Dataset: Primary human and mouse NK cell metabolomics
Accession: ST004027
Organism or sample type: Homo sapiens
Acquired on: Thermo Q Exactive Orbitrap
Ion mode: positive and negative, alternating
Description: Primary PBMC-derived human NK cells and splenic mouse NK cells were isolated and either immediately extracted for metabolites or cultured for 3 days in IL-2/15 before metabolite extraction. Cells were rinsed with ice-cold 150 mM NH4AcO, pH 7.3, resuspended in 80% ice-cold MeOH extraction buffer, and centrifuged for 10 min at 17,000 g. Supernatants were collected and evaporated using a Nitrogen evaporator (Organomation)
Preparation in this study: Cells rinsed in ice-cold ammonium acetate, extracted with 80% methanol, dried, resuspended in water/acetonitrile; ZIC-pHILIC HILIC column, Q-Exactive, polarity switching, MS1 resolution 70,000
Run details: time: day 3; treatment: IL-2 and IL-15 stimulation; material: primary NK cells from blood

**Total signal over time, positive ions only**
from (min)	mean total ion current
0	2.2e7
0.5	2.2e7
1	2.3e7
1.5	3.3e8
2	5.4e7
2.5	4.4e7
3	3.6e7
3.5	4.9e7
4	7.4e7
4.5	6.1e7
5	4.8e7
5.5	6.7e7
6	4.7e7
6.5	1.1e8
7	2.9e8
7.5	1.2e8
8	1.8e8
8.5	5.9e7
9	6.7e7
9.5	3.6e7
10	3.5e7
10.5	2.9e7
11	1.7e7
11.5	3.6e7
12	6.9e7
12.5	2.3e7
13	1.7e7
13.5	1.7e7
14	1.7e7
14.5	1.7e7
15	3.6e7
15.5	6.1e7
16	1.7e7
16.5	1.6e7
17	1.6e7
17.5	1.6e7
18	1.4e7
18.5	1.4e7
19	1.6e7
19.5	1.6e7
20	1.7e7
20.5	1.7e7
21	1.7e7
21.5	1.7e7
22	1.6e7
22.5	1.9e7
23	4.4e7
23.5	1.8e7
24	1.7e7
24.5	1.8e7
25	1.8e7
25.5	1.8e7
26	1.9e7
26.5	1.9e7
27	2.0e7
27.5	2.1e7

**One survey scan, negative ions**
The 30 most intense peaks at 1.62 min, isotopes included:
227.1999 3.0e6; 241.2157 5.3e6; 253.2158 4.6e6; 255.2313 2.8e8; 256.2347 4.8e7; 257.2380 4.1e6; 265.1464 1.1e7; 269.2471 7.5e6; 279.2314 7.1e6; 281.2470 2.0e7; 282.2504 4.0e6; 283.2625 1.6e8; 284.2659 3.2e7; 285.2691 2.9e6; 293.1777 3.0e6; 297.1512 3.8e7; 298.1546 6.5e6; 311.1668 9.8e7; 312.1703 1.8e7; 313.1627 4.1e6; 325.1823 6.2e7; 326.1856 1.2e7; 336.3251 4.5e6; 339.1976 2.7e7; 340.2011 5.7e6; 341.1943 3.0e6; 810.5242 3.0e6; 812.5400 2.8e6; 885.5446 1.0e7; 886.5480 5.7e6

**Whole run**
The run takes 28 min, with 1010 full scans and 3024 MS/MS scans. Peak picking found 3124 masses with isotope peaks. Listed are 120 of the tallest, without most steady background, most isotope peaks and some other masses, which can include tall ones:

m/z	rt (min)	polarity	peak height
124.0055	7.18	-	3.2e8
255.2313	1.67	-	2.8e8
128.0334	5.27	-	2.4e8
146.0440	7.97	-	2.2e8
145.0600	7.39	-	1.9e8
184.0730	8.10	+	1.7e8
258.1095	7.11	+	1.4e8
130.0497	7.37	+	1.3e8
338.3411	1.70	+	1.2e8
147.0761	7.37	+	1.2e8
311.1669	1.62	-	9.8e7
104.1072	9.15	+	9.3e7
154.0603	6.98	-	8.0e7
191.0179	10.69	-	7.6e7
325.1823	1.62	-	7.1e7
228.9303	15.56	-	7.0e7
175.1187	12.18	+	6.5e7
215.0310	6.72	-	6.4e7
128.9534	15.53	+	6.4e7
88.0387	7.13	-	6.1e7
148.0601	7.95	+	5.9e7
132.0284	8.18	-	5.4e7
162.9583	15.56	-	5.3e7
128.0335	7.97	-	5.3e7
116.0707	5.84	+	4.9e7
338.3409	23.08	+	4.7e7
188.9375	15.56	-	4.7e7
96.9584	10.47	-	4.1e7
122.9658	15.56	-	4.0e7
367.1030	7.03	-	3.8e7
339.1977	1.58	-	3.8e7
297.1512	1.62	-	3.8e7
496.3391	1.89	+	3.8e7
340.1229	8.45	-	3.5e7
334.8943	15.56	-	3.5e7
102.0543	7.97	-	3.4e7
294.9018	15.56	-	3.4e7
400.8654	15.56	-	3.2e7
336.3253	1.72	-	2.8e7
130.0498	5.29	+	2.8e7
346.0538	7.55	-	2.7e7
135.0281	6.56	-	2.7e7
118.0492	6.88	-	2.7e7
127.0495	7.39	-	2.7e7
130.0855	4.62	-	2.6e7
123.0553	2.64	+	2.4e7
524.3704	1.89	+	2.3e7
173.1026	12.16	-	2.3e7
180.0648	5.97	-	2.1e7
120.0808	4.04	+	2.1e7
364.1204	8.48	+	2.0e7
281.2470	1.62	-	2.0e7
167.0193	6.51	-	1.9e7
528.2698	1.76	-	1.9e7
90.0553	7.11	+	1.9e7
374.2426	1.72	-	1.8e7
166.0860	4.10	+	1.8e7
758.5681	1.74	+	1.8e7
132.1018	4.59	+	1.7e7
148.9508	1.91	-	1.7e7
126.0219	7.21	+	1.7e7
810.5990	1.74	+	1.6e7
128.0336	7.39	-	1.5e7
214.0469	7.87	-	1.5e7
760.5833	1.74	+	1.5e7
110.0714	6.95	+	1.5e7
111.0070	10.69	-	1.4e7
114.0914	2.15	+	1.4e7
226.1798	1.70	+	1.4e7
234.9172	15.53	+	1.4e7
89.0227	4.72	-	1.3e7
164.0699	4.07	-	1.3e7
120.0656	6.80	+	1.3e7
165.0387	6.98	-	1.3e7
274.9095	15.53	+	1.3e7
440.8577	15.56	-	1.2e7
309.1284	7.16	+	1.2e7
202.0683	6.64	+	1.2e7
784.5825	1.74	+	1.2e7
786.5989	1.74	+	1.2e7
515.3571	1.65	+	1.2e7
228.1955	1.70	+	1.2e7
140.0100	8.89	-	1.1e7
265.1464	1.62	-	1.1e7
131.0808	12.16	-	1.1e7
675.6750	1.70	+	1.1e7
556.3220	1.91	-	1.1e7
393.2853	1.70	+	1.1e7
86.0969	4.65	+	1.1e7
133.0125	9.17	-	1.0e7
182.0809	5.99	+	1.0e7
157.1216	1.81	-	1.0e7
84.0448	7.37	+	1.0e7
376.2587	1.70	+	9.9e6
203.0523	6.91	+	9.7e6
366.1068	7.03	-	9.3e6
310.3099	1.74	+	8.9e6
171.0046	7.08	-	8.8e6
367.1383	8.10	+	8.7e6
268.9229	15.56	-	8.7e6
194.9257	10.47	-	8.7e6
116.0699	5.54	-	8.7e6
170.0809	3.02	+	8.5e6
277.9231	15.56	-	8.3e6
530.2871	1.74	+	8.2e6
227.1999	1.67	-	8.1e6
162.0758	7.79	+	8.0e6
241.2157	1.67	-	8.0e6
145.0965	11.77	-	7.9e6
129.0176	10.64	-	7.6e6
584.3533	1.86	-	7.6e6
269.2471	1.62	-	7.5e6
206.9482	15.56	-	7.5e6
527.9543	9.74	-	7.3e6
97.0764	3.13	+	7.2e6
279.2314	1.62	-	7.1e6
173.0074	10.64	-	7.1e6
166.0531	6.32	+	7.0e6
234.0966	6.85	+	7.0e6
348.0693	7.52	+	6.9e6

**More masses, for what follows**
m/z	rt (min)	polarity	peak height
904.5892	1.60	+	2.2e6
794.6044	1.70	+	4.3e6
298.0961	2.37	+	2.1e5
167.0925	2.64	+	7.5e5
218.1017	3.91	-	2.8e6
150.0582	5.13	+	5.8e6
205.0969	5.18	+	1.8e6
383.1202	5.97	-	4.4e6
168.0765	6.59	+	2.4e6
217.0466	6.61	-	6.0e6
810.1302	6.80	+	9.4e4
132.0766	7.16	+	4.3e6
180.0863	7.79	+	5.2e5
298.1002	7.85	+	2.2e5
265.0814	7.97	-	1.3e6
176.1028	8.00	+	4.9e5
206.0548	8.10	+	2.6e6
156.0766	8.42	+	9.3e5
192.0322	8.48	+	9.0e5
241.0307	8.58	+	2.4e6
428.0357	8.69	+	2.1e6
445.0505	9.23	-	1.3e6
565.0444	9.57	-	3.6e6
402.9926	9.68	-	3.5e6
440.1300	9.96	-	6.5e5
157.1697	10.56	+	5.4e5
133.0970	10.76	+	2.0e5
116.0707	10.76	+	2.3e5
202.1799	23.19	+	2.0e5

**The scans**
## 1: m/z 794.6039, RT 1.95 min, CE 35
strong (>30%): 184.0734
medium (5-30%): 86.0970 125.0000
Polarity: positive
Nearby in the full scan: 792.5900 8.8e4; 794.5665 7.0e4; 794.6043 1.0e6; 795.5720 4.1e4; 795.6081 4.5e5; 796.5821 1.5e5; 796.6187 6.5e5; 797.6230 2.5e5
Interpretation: Level 3: PC O-38:5 | C46H84NO7P | [M+H]+.
Peaks:
  m/z 184.0734 C5H15NO4P+
  m/z 125.0000 C2H6O4P+
  m/z 86.0970 C5H12N+

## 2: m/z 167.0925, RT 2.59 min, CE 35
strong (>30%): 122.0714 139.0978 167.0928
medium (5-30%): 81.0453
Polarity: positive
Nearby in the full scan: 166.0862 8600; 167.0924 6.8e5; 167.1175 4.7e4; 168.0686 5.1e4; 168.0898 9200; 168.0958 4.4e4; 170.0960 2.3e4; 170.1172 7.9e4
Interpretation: [M+H]+ of C7H10N4O; best candidate, uncertain: 4-amino-5-formamidomethyl-2-methylpyrimidine, Cc1ncc(CNC=O)c(N)n1.
Chance of each structure for C7H10N4O [M+H]+:
  0.65 4-amino-5-formamidomethyl-2-methylpyrimidine, Cc1ncc(CNC=O)c(N)n1
  0.35 something else
Peaks:
  m/z 167.0928 C7H11N4O+ precursor
  m/z 139.0978 C6H11N4+ (CO lost)
  m/z 122.0714 C6H8N3+ (CH3NO lost)
  m/z 81.0453 C4H5N2+ (C3H6N2O lost)

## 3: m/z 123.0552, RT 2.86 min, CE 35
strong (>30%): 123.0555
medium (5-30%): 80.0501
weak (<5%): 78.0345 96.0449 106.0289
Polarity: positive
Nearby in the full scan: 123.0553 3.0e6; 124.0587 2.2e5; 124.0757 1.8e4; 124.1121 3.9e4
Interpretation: Likely Nicotinamide, NC(=O)c1cccnc1 (C6H6N2O, [M+H]+). Likely class: Pyridines and derivatives.
Chance of each structure for C6H6N2O [M+H]+:
  0.90 Nicotinamide, NC(=O)c1cccnc1
  0.10 something else
Peaks:
  m/z 123.0555 C6H7N2O+ precursor
  m/z 106.0289 C6H4NO+ (NH3 lost)
  m/z 96.0449 C5H6NO+ (HCN lost)
  m/z 80.0501 C5H6N+ (HNCO lost)
  m/z 78.0345 C5H4N+ (CH3NO lost)

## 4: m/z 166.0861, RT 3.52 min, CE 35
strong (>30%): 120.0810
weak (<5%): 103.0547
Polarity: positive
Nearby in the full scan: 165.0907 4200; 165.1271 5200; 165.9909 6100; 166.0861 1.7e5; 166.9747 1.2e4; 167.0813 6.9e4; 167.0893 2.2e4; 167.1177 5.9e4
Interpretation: Best structure, with high confidence: Phenylalanine, NC(Cc1ccccc1)C(=O)O (C9H11NO2, [M+H]+). Likely class: Carboxylic acids and derivatives.
Chance of each structure for C9H11NO2 [M+H]+:
  0.94 Phenylalanine, NC(Cc1ccccc1)C(=O)O
  0.06 something else
Peaks:
  m/z 120.0810 C8H10N+ phenylalanine immonium
  m/z 103.0547 C8H7+ (CH5NO2 lost)

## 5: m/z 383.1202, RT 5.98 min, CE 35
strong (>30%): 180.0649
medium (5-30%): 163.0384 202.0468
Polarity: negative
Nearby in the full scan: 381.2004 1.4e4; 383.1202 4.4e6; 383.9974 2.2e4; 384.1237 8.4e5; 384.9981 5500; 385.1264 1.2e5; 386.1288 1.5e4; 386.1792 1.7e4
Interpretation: [2M+Na-2H]- of Tyrosine (C9H11NO3); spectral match. c1(CC(N)C(=O)O)ccc(O)cc1.
Peaks:
  m/z 180.0649 C7H11NNaO3-
  m/z 163.0384 C7H8NaO3-

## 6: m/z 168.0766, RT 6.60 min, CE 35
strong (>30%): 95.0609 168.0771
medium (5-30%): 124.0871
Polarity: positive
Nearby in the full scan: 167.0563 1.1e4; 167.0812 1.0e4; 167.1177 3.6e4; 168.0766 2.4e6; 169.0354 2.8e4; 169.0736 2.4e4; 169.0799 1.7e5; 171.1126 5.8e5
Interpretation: Likely Spinacine, O=C(O)C1Cc2[nH]cnc2CN1 (C7H9N3O2, [M+H]+). Likely class: Carboxylic acids and derivatives.
Chance of each structure for C7H9N3O2 [M+H]+:
  0.86 Spinacine, O=C(O)C1Cc2[nH]cnc2CN1
  0.14 something else
Peaks:
  m/z 168.0771 C7H10N3O2+ precursor
  m/z 124.0871 C6H10N3+ (CO2 lost)
  m/z 95.0609 C5H7N2+ (C2H3NO2 lost)

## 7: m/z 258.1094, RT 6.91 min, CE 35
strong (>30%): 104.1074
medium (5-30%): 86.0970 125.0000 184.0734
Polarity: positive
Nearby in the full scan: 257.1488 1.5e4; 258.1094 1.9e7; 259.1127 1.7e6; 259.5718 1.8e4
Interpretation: Putatively Glycero-3-phosphocholine (C8H21NO6P, [M]+): C[N+](C)(C)CCOP(=O)(O)OCC(O)CO. Class: Lipids and lipid-like molecules > Glycerophospholipids.
Peaks:
  m/z 184.0734 C5H15NO4P+ (C3H6O2 lost)
  m/z 125.0000 C2H6O4P+
  m/z 104.1074 C5H14NO+
  m/z 86.0970 C5H12N+

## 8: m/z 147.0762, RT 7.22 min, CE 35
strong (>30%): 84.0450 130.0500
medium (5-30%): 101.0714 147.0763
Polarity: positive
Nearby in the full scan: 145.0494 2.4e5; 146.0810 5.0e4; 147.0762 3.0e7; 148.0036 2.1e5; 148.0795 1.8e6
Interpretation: [M+H]+ of C5H10N2O3; a weak lead is Glutamine, NC(=O)CCC(N)C(=O)O or something close to it. Likely class: Carboxylic acids and derivatives.
Chance of each structure for C5H10N2O3 [M+H]+:
  0.46 Glutamine, NC(=O)CCC(N)C(=O)O
  0.54 something else
Peaks:
  m/z 147.0763 C5H11N2O3+ precursor
  m/z 130.0500 C5H8NO3+ (NH3 lost)
  m/z 101.0714 C4H9N2O+ (CH2O2 lost)
  m/z 84.0450 C4H6NO+ (CH5NO2 lost)

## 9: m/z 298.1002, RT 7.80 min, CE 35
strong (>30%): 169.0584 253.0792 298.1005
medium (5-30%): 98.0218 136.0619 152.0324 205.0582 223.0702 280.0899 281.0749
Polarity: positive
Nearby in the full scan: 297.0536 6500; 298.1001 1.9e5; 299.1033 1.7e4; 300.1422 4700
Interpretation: [M+Na]+ of C10H17N3O6; a weak lead is Norophthalmic acid, CC(NC(=O)CCC(N)C(=O)O)C(=O)NCC(=O)O or something close to it. Likely class: Carboxylic acids and derivatives.
Peaks:
  m/z 298.1005 C10H17N3NaO6+ precursor
  m/z 281.0749 C10H14N2NaO6+ (NH3 lost)
  m/z 280.0899 C10H15N3NaO5+ (H2O lost)
  m/z 253.0792 C9H14N2NaO5+ (CH3NO lost)
  m/z 223.0702 C8H12N2NaO4+ (C2H5NO2 lost)
  m/z 205.0582 C8H10N2NaO3+ (C2H7NO3 lost)
  m/z 169.0584 C5H10N2NaO3+
  m/z 152.0324 C5H7NNaO3+
  m/z 136.0619 C4H10NO4+
  m/z 98.0218 C2H5NNaO2+

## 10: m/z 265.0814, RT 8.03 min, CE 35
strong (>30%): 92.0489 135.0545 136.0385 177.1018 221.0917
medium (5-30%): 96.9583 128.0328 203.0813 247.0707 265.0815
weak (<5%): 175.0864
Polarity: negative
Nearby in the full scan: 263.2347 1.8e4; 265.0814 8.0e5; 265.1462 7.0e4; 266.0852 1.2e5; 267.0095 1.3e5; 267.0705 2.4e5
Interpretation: Best structure, with high confidence: Aminobenzoyl-glutamate, Nc1ccc(C(=O)NC(CCC(=O)O)C(=O)O)cc1 (C12H14N2O5, [M-H]-). Likely class: Carboxylic acids and derivatives.
Chance of each structure for C12H14N2O5 [M-H]-:
  0.90 Aminobenzoyl-glutamate, Nc1ccc(C(=O)NC(CCC(=O)O)C(=O)O)cc1
  0.05 2-[(3-aminobenzoyl)amino]pentanedioic acid, Nc1cccc(C(=O)NC(CCC(=O)O)C(=O)O)c1
  0.05 something else

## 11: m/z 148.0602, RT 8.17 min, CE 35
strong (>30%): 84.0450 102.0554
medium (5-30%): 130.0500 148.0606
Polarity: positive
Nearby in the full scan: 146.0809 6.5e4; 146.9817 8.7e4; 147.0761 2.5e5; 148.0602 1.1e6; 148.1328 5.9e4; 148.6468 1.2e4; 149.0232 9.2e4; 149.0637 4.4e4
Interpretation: [M+H]+ of glutamic acid (C5H9NO4); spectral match. NC(CCC(=O)O)C(=O)O.
Peaks:
  m/z 148.0606 C5H10NO4+ precursor
  m/z 130.0500 C5H8NO3+ (H2O lost)
  m/z 102.0554 C4H8NO2+ (CH2O2 lost)
  m/z 84.0450 C4H6NO+ (CH2O2 + H2O lost)

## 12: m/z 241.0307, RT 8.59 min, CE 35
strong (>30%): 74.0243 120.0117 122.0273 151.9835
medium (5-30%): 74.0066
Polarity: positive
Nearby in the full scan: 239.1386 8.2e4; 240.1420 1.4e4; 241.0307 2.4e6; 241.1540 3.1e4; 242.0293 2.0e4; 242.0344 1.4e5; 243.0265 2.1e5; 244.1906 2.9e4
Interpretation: Level 2: Cystine | C6H12N2O4S2 | [M+H]+ | NC(CSSCC(N)C(=O)O)C(=O)O No standard was run, so an isomer is possible. Compound class: Organic acids and derivatives > Carboxylic acids and derivatives.
Peaks:
  m/z 151.9835 C3H6NO2S2+ (C3H7NO2 lost)
  m/z 122.0273 C3H8NO2S+
  m/z 120.0117 C3H6NO2S+
  m/z 74.0243 C2H4NO2+
  m/z 74.0066 C2H4NS+

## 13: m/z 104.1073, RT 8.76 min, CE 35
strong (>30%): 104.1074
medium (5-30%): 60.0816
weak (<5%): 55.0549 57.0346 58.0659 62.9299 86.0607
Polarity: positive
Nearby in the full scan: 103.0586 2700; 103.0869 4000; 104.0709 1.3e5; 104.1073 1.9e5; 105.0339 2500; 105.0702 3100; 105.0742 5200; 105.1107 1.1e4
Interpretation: [M]+ of C5H14NO; probably Choline, C[N+](C)(C)CCO or a near isomer.
Chance of each structure for C5H14NO [M]+:
  0.44 Choline, C[N+](C)(C)CCO
  0.56 something else
Peaks:
  m/z 104.1074 C5H14NO+ precursor
  m/z 60.0816 C3H10N+ (C2H4O lost)
  m/z 58.0659 C3H8N+ (C2H6O lost)
  m/z 57.0346 C3H5O+
  m/z 55.0549 C4H7+

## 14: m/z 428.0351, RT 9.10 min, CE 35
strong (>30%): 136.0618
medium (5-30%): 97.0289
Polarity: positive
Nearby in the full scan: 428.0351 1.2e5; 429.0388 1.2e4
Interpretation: [M+H]+ of C10H15N5O10P2; best candidate, uncertain: Adenosine 5'-diphosphate, Nc1ncnc2c1ncn2C1OC(COP(=O)(O)OP(=O)(O)O)C(O)C1O. Likely class: Purine nucleotides.
Chance of each structure for C10H15N5O10P2 [M+H]+:
  0.69 Adenosine 5'-diphosphate, Nc1ncnc2c1ncn2C1OC(COP(=O)(O)OP(=O)(O)O)C(O)C1O
  0.05 Adenosine 3',5'-diphosphate, Nc1ncnc2c1ncn2C1OC(COP(=O)(O)O)C(OP(=O)(O)O)C1O
  0.26 something else
Peaks:
  m/z 97.0289 C5H5O2+

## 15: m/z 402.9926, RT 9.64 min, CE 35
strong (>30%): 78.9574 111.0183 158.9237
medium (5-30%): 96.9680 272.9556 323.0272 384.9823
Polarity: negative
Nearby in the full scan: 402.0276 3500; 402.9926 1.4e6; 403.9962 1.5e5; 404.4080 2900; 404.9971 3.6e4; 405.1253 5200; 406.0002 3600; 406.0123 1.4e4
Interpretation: Best structure, with high confidence: Uridine 5'-diphosphate, O=c1ccn(C2OC(COP(=O)(O)OP(=O)(O)O)C(O)C2O)c(=O)[nH]1 (C9H14N2O12P2, [M-H]-). Much of the strong signal is not assigned to this ion.

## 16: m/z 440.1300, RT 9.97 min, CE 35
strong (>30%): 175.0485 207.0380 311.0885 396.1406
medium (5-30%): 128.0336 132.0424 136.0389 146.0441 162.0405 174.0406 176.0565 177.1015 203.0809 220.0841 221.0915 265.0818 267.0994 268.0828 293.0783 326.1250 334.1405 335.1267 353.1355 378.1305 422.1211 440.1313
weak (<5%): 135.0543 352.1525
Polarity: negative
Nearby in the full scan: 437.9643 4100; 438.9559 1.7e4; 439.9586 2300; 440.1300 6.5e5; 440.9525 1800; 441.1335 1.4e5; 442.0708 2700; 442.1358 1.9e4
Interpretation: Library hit: folic acid; C19H19N7O6; [M-H]-; Nc1nc(=O)c2nc(CNc3ccc(C(=O)NC(CCC(=O)O)C(=O)O)cc3)cnc2[nH]1. Class: Organic acids and derivatives > Carboxylic acids and derivatives.
Peaks:
  m/z 440.1313 C19H18N7O6- precursor
  m/z 422.1211 C19H16N7O5- (H2O lost)
  m/z 353.1355 C17H17N6O3- (C2HNO3 lost)
  m/z 207.0380 C4H7N4O6-
  m/z 176.0565 C6H10NO5-
  m/z 175.0485 C4H7N4O4-
  m/z 174.0406 C6H8NO5- (piece *C(=O)NC(CCC(=O)O)C(=O)O)
  m/z 162.0405 C5H8NO5-
  m/z 132.0424 C3H6N3O3-

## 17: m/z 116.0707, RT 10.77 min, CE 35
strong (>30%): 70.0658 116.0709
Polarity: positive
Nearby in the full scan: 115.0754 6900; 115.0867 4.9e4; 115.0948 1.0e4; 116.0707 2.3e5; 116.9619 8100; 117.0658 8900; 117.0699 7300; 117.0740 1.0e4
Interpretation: [M+H]+ of C5H9NO2; best candidate, uncertain: Proline, O=C(O)C1CCCN1. Likely class: Carboxylic acids and derivatives.
Chance of each structure for C5H9NO2 [M+H]+:
  0.61 Proline, O=C(O)C1CCCN1
  0.39 something else
Peaks:
  m/z 116.0709 C5H10NO2+ precursor
  m/z 70.0658 C4H8N+ (CH2O2 lost)

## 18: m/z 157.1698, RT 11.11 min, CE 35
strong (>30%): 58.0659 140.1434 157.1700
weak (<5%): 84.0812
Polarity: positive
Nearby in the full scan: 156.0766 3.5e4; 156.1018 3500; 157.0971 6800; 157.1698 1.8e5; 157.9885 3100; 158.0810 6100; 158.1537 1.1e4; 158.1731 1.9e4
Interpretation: [M+H]+ of C9H20N2; best candidate, uncertain: 4-Amino-2,2,6,6-tetramethylpyridine, CC1(C)CC(N)CC(C)(C)N1.
Chance of each structure for C9H20N2 [M+H]+:
  0.64 4-Amino-2,2,6,6-tetramethylpyridine, CC1(C)CC(N)CC(C)(C)N1
  0.36 something else
Peaks:
  m/z 157.1700 C9H21N2+ precursor
  m/z 140.1434 C9H18N+ (NH3 lost)
  m/z 84.0812 C5H10N+ (C4H11N lost)
  m/z 58.0659 C3H8N+ (C6H13N lost)

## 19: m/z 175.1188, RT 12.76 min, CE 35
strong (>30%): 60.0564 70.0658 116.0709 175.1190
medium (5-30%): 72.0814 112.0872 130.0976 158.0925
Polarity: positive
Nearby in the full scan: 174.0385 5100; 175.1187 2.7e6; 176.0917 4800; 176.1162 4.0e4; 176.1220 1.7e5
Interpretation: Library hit: Arginine; C6H14N4O2; [M+H]+; O=C(O)C(N)CCCNC(=N)N. Belongs to Organic acids and derivatives > Carboxylic acids and derivatives.
Peaks:
  m/z 175.1190 C6H15N4O2+ precursor
  m/z 158.0925 C6H12N3O2+ (NH3 lost)
  m/z 130.0976 C5H12N3O+ (CH3NO lost)
  m/z 116.0709 C5H10NO2+ (piece *CCCC(N)C(=O)O)
  m/z 112.0872 C5H10N3+ (CH5NO2 lost)
  m/z 72.0814 C4H10N+
  m/z 70.0658 C4H8N+

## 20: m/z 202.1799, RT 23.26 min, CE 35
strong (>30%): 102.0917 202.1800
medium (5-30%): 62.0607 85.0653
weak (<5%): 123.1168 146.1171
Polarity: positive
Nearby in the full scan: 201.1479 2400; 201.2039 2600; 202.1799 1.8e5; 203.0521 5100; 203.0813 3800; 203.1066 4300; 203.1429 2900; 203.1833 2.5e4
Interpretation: Likely 4-Hydroxy-1-(2-hydroxyethyl)-2,2,6,6-tetramethylpiperidine, CC1(C)CC(O)CC(C)(C)N1CCO (C11H23NO2, [M+H]+).
Chance of each structure for C11H23NO2 [M+H]+:
  0.78 4-Hydroxy-1-(2-hydroxyethyl)-2,2,6,6-tetramethylpiperidine, CC1(C)CC(O)CC(C)(C)N1CCO
  0.04 1-(2-hydroxyethyl)-2,2,5,6-tetramethylpiperidin-4-ol, CC1C(O)CC(C)(C)N(CCO)C1C
  0.04 1-(2-hydroxyethyl)-2,2,5,5-tetramethylpiperidin-4-ol, CC1(C)CN(CCO)C(C)(C)CC1O
  0.14 something else
Peaks:
  m/z 202.1800 C11H24NO2+ precursor
  m/z 146.1171 C7H16NO2+ (C4H8 lost)
  m/z 123.1168 C9H15+
  m/z 102.0917 C5H12NO+
  m/z 85.0653 C5H9O+
  m/z 62.0607 C2H8NO+

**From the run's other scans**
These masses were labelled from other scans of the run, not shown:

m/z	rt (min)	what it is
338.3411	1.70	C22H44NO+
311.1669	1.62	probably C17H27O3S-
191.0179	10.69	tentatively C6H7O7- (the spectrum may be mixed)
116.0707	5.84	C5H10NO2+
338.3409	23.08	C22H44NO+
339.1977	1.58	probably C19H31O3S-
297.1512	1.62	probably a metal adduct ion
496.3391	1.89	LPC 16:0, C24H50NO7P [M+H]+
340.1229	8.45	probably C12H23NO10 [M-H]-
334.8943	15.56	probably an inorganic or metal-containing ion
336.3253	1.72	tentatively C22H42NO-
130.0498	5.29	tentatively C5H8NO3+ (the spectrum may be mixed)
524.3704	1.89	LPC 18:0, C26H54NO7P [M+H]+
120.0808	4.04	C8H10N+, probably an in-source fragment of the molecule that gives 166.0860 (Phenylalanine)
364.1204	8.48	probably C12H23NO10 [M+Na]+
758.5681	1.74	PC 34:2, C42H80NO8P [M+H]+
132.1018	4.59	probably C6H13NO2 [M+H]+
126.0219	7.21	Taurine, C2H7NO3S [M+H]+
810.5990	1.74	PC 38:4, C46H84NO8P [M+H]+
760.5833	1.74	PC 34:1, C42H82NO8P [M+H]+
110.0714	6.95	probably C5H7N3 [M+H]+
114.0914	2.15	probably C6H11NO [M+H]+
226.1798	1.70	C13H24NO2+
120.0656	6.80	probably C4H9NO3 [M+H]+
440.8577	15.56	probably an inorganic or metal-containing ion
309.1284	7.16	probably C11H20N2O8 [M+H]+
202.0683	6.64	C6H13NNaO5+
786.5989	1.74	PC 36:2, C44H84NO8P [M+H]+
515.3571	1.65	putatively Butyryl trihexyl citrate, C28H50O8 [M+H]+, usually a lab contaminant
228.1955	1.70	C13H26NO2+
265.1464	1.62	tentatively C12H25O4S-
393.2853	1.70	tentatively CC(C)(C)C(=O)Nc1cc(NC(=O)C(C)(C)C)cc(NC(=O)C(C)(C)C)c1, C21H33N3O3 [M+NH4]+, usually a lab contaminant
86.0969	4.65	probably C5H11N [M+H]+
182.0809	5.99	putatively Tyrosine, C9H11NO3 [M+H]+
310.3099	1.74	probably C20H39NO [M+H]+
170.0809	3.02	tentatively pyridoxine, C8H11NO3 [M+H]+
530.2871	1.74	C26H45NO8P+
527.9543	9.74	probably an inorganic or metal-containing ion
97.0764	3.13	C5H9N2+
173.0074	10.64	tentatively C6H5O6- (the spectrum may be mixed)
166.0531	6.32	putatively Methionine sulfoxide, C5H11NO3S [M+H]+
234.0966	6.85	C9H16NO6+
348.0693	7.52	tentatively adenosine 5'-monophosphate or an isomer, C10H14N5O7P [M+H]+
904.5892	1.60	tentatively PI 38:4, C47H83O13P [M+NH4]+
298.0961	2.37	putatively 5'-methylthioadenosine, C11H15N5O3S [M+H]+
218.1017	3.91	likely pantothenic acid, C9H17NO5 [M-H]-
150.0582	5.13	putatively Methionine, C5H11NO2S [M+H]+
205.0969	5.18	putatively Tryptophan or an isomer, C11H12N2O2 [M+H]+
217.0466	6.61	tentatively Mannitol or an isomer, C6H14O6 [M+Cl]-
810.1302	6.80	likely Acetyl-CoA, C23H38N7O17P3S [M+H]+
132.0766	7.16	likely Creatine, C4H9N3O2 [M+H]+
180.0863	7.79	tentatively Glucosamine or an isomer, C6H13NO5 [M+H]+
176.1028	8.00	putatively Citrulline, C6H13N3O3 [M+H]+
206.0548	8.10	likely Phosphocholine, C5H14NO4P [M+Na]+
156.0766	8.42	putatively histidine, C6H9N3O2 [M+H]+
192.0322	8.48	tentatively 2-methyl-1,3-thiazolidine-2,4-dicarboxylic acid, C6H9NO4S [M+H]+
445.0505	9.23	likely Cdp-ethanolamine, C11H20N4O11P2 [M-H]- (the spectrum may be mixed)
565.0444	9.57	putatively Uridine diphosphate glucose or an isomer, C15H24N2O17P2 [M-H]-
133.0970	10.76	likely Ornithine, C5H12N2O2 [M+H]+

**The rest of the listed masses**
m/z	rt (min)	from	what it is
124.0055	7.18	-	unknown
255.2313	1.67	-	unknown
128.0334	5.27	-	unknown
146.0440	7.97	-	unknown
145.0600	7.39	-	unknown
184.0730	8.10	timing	probably [M+H]+ of the molecule that gives 206.0548 (likely Phosphocholine)
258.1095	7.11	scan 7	putatively Glycero-3-phosphocholine, C8H21NO6P [M]+
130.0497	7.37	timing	probably [M+H-NH3]+ of the molecule that gives 147.0761 (tentatively Glutamine or an isomer)
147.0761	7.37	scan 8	tentatively Glutamine or an isomer, C5H10N2O3 [M+H]+
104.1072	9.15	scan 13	likely Choline or an isomer, C5H14NO [M]+
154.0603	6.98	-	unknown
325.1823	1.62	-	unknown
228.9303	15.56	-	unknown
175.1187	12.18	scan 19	putatively Arginine, C6H14N4O2 [M+H]+
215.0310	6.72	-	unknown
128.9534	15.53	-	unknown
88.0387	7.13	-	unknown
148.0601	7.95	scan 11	putatively glutamic acid, C5H9NO4 [M+H]+
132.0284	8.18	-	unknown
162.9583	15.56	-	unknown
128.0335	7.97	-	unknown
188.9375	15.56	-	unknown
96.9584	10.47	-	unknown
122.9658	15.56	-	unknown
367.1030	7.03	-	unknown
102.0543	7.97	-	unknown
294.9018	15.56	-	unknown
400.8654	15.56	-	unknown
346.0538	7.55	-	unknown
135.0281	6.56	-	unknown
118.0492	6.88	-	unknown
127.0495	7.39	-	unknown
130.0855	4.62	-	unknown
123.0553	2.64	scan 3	likely Nicotinamide, C6H6N2O [M+H]+
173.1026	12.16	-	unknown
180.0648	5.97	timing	probably [M-H]- of the molecule that gives 383.1202 (putatively Tyrosine)
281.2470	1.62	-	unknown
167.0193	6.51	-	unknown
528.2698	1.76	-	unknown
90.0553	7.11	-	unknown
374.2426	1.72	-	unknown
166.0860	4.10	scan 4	Phenylalanine, C9H11NO2 [M+H]+
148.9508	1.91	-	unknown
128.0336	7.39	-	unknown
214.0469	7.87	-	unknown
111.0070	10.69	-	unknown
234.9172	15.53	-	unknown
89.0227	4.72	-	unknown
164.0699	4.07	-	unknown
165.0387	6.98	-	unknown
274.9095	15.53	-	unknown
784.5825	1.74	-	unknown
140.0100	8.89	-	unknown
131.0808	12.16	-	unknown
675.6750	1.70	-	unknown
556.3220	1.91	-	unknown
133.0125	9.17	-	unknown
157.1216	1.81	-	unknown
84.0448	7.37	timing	probably an in-source fragment of the molecule that gives 147.0761 (tentatively Glutamine or an isomer)
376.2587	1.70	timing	probably [M+H]+ of the molecule that gives 393.2853 (C21H33N3O3), usually a lab contaminant
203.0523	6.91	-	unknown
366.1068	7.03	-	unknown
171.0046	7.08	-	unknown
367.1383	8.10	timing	probably [2M+H]+ of the molecule that gives 206.0548 (likely Phosphocholine)
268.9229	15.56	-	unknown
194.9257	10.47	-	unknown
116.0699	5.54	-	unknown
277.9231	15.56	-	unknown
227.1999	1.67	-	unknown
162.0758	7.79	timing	probably [M+H-H2O]+ of the molecule that gives 180.0863 (tentatively Glucosamine or an isomer)
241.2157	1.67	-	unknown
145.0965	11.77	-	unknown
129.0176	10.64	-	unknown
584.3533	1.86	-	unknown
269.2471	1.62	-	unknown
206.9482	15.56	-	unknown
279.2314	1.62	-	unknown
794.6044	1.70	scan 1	PC O-38:5, C46H84NO7P [M+H]+
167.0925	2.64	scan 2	tentatively 4-amino-5-formamidomethyl-2-methylpyrimidine, C7H10N4O [M+H]+
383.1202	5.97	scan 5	putatively Tyrosine, C9H11NO3 [2M+Na-2H]-
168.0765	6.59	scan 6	likely Spinacine, C7H9N3O2 [M+H]+
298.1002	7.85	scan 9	tentatively Norophthalmic acid or an isomer, C10H17N3O6 [M+Na]+
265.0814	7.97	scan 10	Aminobenzoyl-glutamate, C12H14N2O5 [M-H]-
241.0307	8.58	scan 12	putatively Cystine, C6H12N2O4S2 [M+H]+
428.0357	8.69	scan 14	tentatively Adenosine 5'-diphosphate, C10H15N5O10P2 [M+H]+
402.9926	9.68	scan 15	likely Uridine 5'-diphosphate, C9H14N2O12P2 [M-H]- (the spectrum may be mixed)
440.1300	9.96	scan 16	putatively folic acid, C19H19N7O6 [M-H]-
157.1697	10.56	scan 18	tentatively 4-Amino-2,2,6,6-tetramethylpyridine, C9H20N2 [M+H]+, usually a lab contaminant
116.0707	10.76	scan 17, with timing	tentatively Proline, C5H9NO2 [M+H]+, though it may just be [M+H-NH3]+ of the molecule that gives 133.0970 (likely Ornithine)
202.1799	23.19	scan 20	likely 4-Hydroxy-1-(2-hydroxyethyl)-2,2,6,6-tetramethylpiperidine, C11H23NO2 [M+H]+, usually a lab contaminant

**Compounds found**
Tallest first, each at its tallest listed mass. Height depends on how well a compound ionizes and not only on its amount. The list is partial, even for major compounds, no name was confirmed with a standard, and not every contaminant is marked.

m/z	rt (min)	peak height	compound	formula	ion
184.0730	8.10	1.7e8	likely Phosphocholine	C5H14NO4P	probably [M+H]+
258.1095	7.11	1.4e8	putatively Glycero-3-phosphocholine	C8H21NO6P	[M]+
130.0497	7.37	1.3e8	tentatively Glutamine or an isomer	C5H10N2O3	probably [M+H-NH3]+
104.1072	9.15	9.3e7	likely Choline or an isomer	C5H14NO	[M]+
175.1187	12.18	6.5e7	putatively Arginine	C6H14N4O2	[M+H]+
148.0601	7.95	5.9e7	putatively glutamic acid	C5H9NO4	[M+H]+
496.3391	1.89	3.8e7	LPC 16:0	C24H50NO7P	[M+H]+
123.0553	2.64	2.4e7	likely Nicotinamide	C6H6N2O	[M+H]+
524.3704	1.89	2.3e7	LPC 18:0	C26H54NO7P	[M+H]+
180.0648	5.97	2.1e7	putatively Tyrosine	C9H11NO3	probably [M-H]-
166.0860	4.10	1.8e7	Phenylalanine	C9H11NO2	[M+H]+
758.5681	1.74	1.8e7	PC 34:2	C42H80NO8P	[M+H]+
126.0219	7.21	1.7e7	Taurine	C2H7NO3S	[M+H]+
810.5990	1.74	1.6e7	PC 38:4	C46H84NO8P	[M+H]+
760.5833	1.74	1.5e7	PC 34:1	C42H82NO8P	[M+H]+
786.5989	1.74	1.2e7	PC 36:2	C44H84NO8P	[M+H]+
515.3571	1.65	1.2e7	putatively Butyryl trihexyl citrate, usually a lab contaminant	C28H50O8	[M+H]+
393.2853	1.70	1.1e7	tentatively CC(C)(C)C(=O)Nc1cc(NC(=O)C(C)(C)C)cc(NC(=O)C(C)(C)C)c1, usually a lab contaminant	C21H33N3O3	[M+NH4]+
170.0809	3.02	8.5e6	tentatively pyridoxine	C8H11NO3	[M+H]+
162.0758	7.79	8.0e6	tentatively Glucosamine or an isomer	C6H13NO5	probably [M+H-H2O]+
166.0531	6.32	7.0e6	putatively Methionine sulfoxide	C5H11NO3S	[M+H]+
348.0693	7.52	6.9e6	tentatively adenosine 5'-monophosphate or an isomer	C10H14N5O7P	[M+H]+
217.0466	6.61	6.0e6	tentatively Mannitol or an isomer	C6H14O6	[M+Cl]-
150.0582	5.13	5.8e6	putatively Methionine	C5H11NO2S	[M+H]+
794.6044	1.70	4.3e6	PC O-38:5	C46H84NO7P	[M+H]+
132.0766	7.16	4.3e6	likely Creatine	C4H9N3O2	[M+H]+
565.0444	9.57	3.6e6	putatively Uridine diphosphate glucose or an isomer	C15H24N2O17P2	[M-H]-
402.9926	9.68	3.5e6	likely Uridine 5'-diphosphate (the spectrum may be mixed)	C9H14N2O12P2	[M-H]-
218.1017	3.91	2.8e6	likely pantothenic acid	C9H17NO5	[M-H]-
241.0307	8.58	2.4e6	putatively Cystine	C6H12N2O4S2	[M+H]+
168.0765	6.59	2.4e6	likely Spinacine	C7H9N3O2	[M+H]+
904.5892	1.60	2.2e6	tentatively PI 38:4	C47H83O13P	[M+NH4]+
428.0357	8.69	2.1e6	tentatively Adenosine 5'-diphosphate	C10H15N5O10P2	[M+H]+
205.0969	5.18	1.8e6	putatively Tryptophan or an isomer	C11H12N2O2	[M+H]+
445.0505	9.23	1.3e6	likely Cdp-ethanolamine (the spectrum may be mixed)	C11H20N4O11P2	[M-H]-
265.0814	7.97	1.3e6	Aminobenzoyl-glutamate	C12H14N2O5	[M-H]-
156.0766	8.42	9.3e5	putatively histidine	C6H9N3O2	[M+H]+
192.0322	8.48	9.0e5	tentatively 2-methyl-1,3-thiazolidine-2,4-dicarboxylic acid	C6H9NO4S	[M+H]+
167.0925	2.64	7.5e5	tentatively 4-amino-5-formamidomethyl-2-methylpyrimidine	C7H10N4O	[M+H]+
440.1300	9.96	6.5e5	putatively folic acid	C19H19N7O6	[M-H]-
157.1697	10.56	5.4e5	tentatively 4-Amino-2,2,6,6-tetramethylpyridine, usually a lab contaminant	C9H20N2	[M+H]+
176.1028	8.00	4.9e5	putatively Citrulline	C6H13N3O3	[M+H]+
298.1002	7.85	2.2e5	tentatively Norophthalmic acid or an isomer	C10H17N3O6	[M+Na]+
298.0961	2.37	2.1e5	putatively 5'-methylthioadenosine	C11H15N5O3S	[M+H]+
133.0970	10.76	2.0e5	likely Ornithine	C5H12N2O2	[M+H]+
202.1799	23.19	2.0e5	likely 4-Hydroxy-1-(2-hydroxyethyl)-2,2,6,6-tetramethylpiperidine, usually a lab contaminant	C11H23NO2	[M+H]+
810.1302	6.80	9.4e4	likely Acetyl-CoA	C23H38N7O17P3S	[M+H]+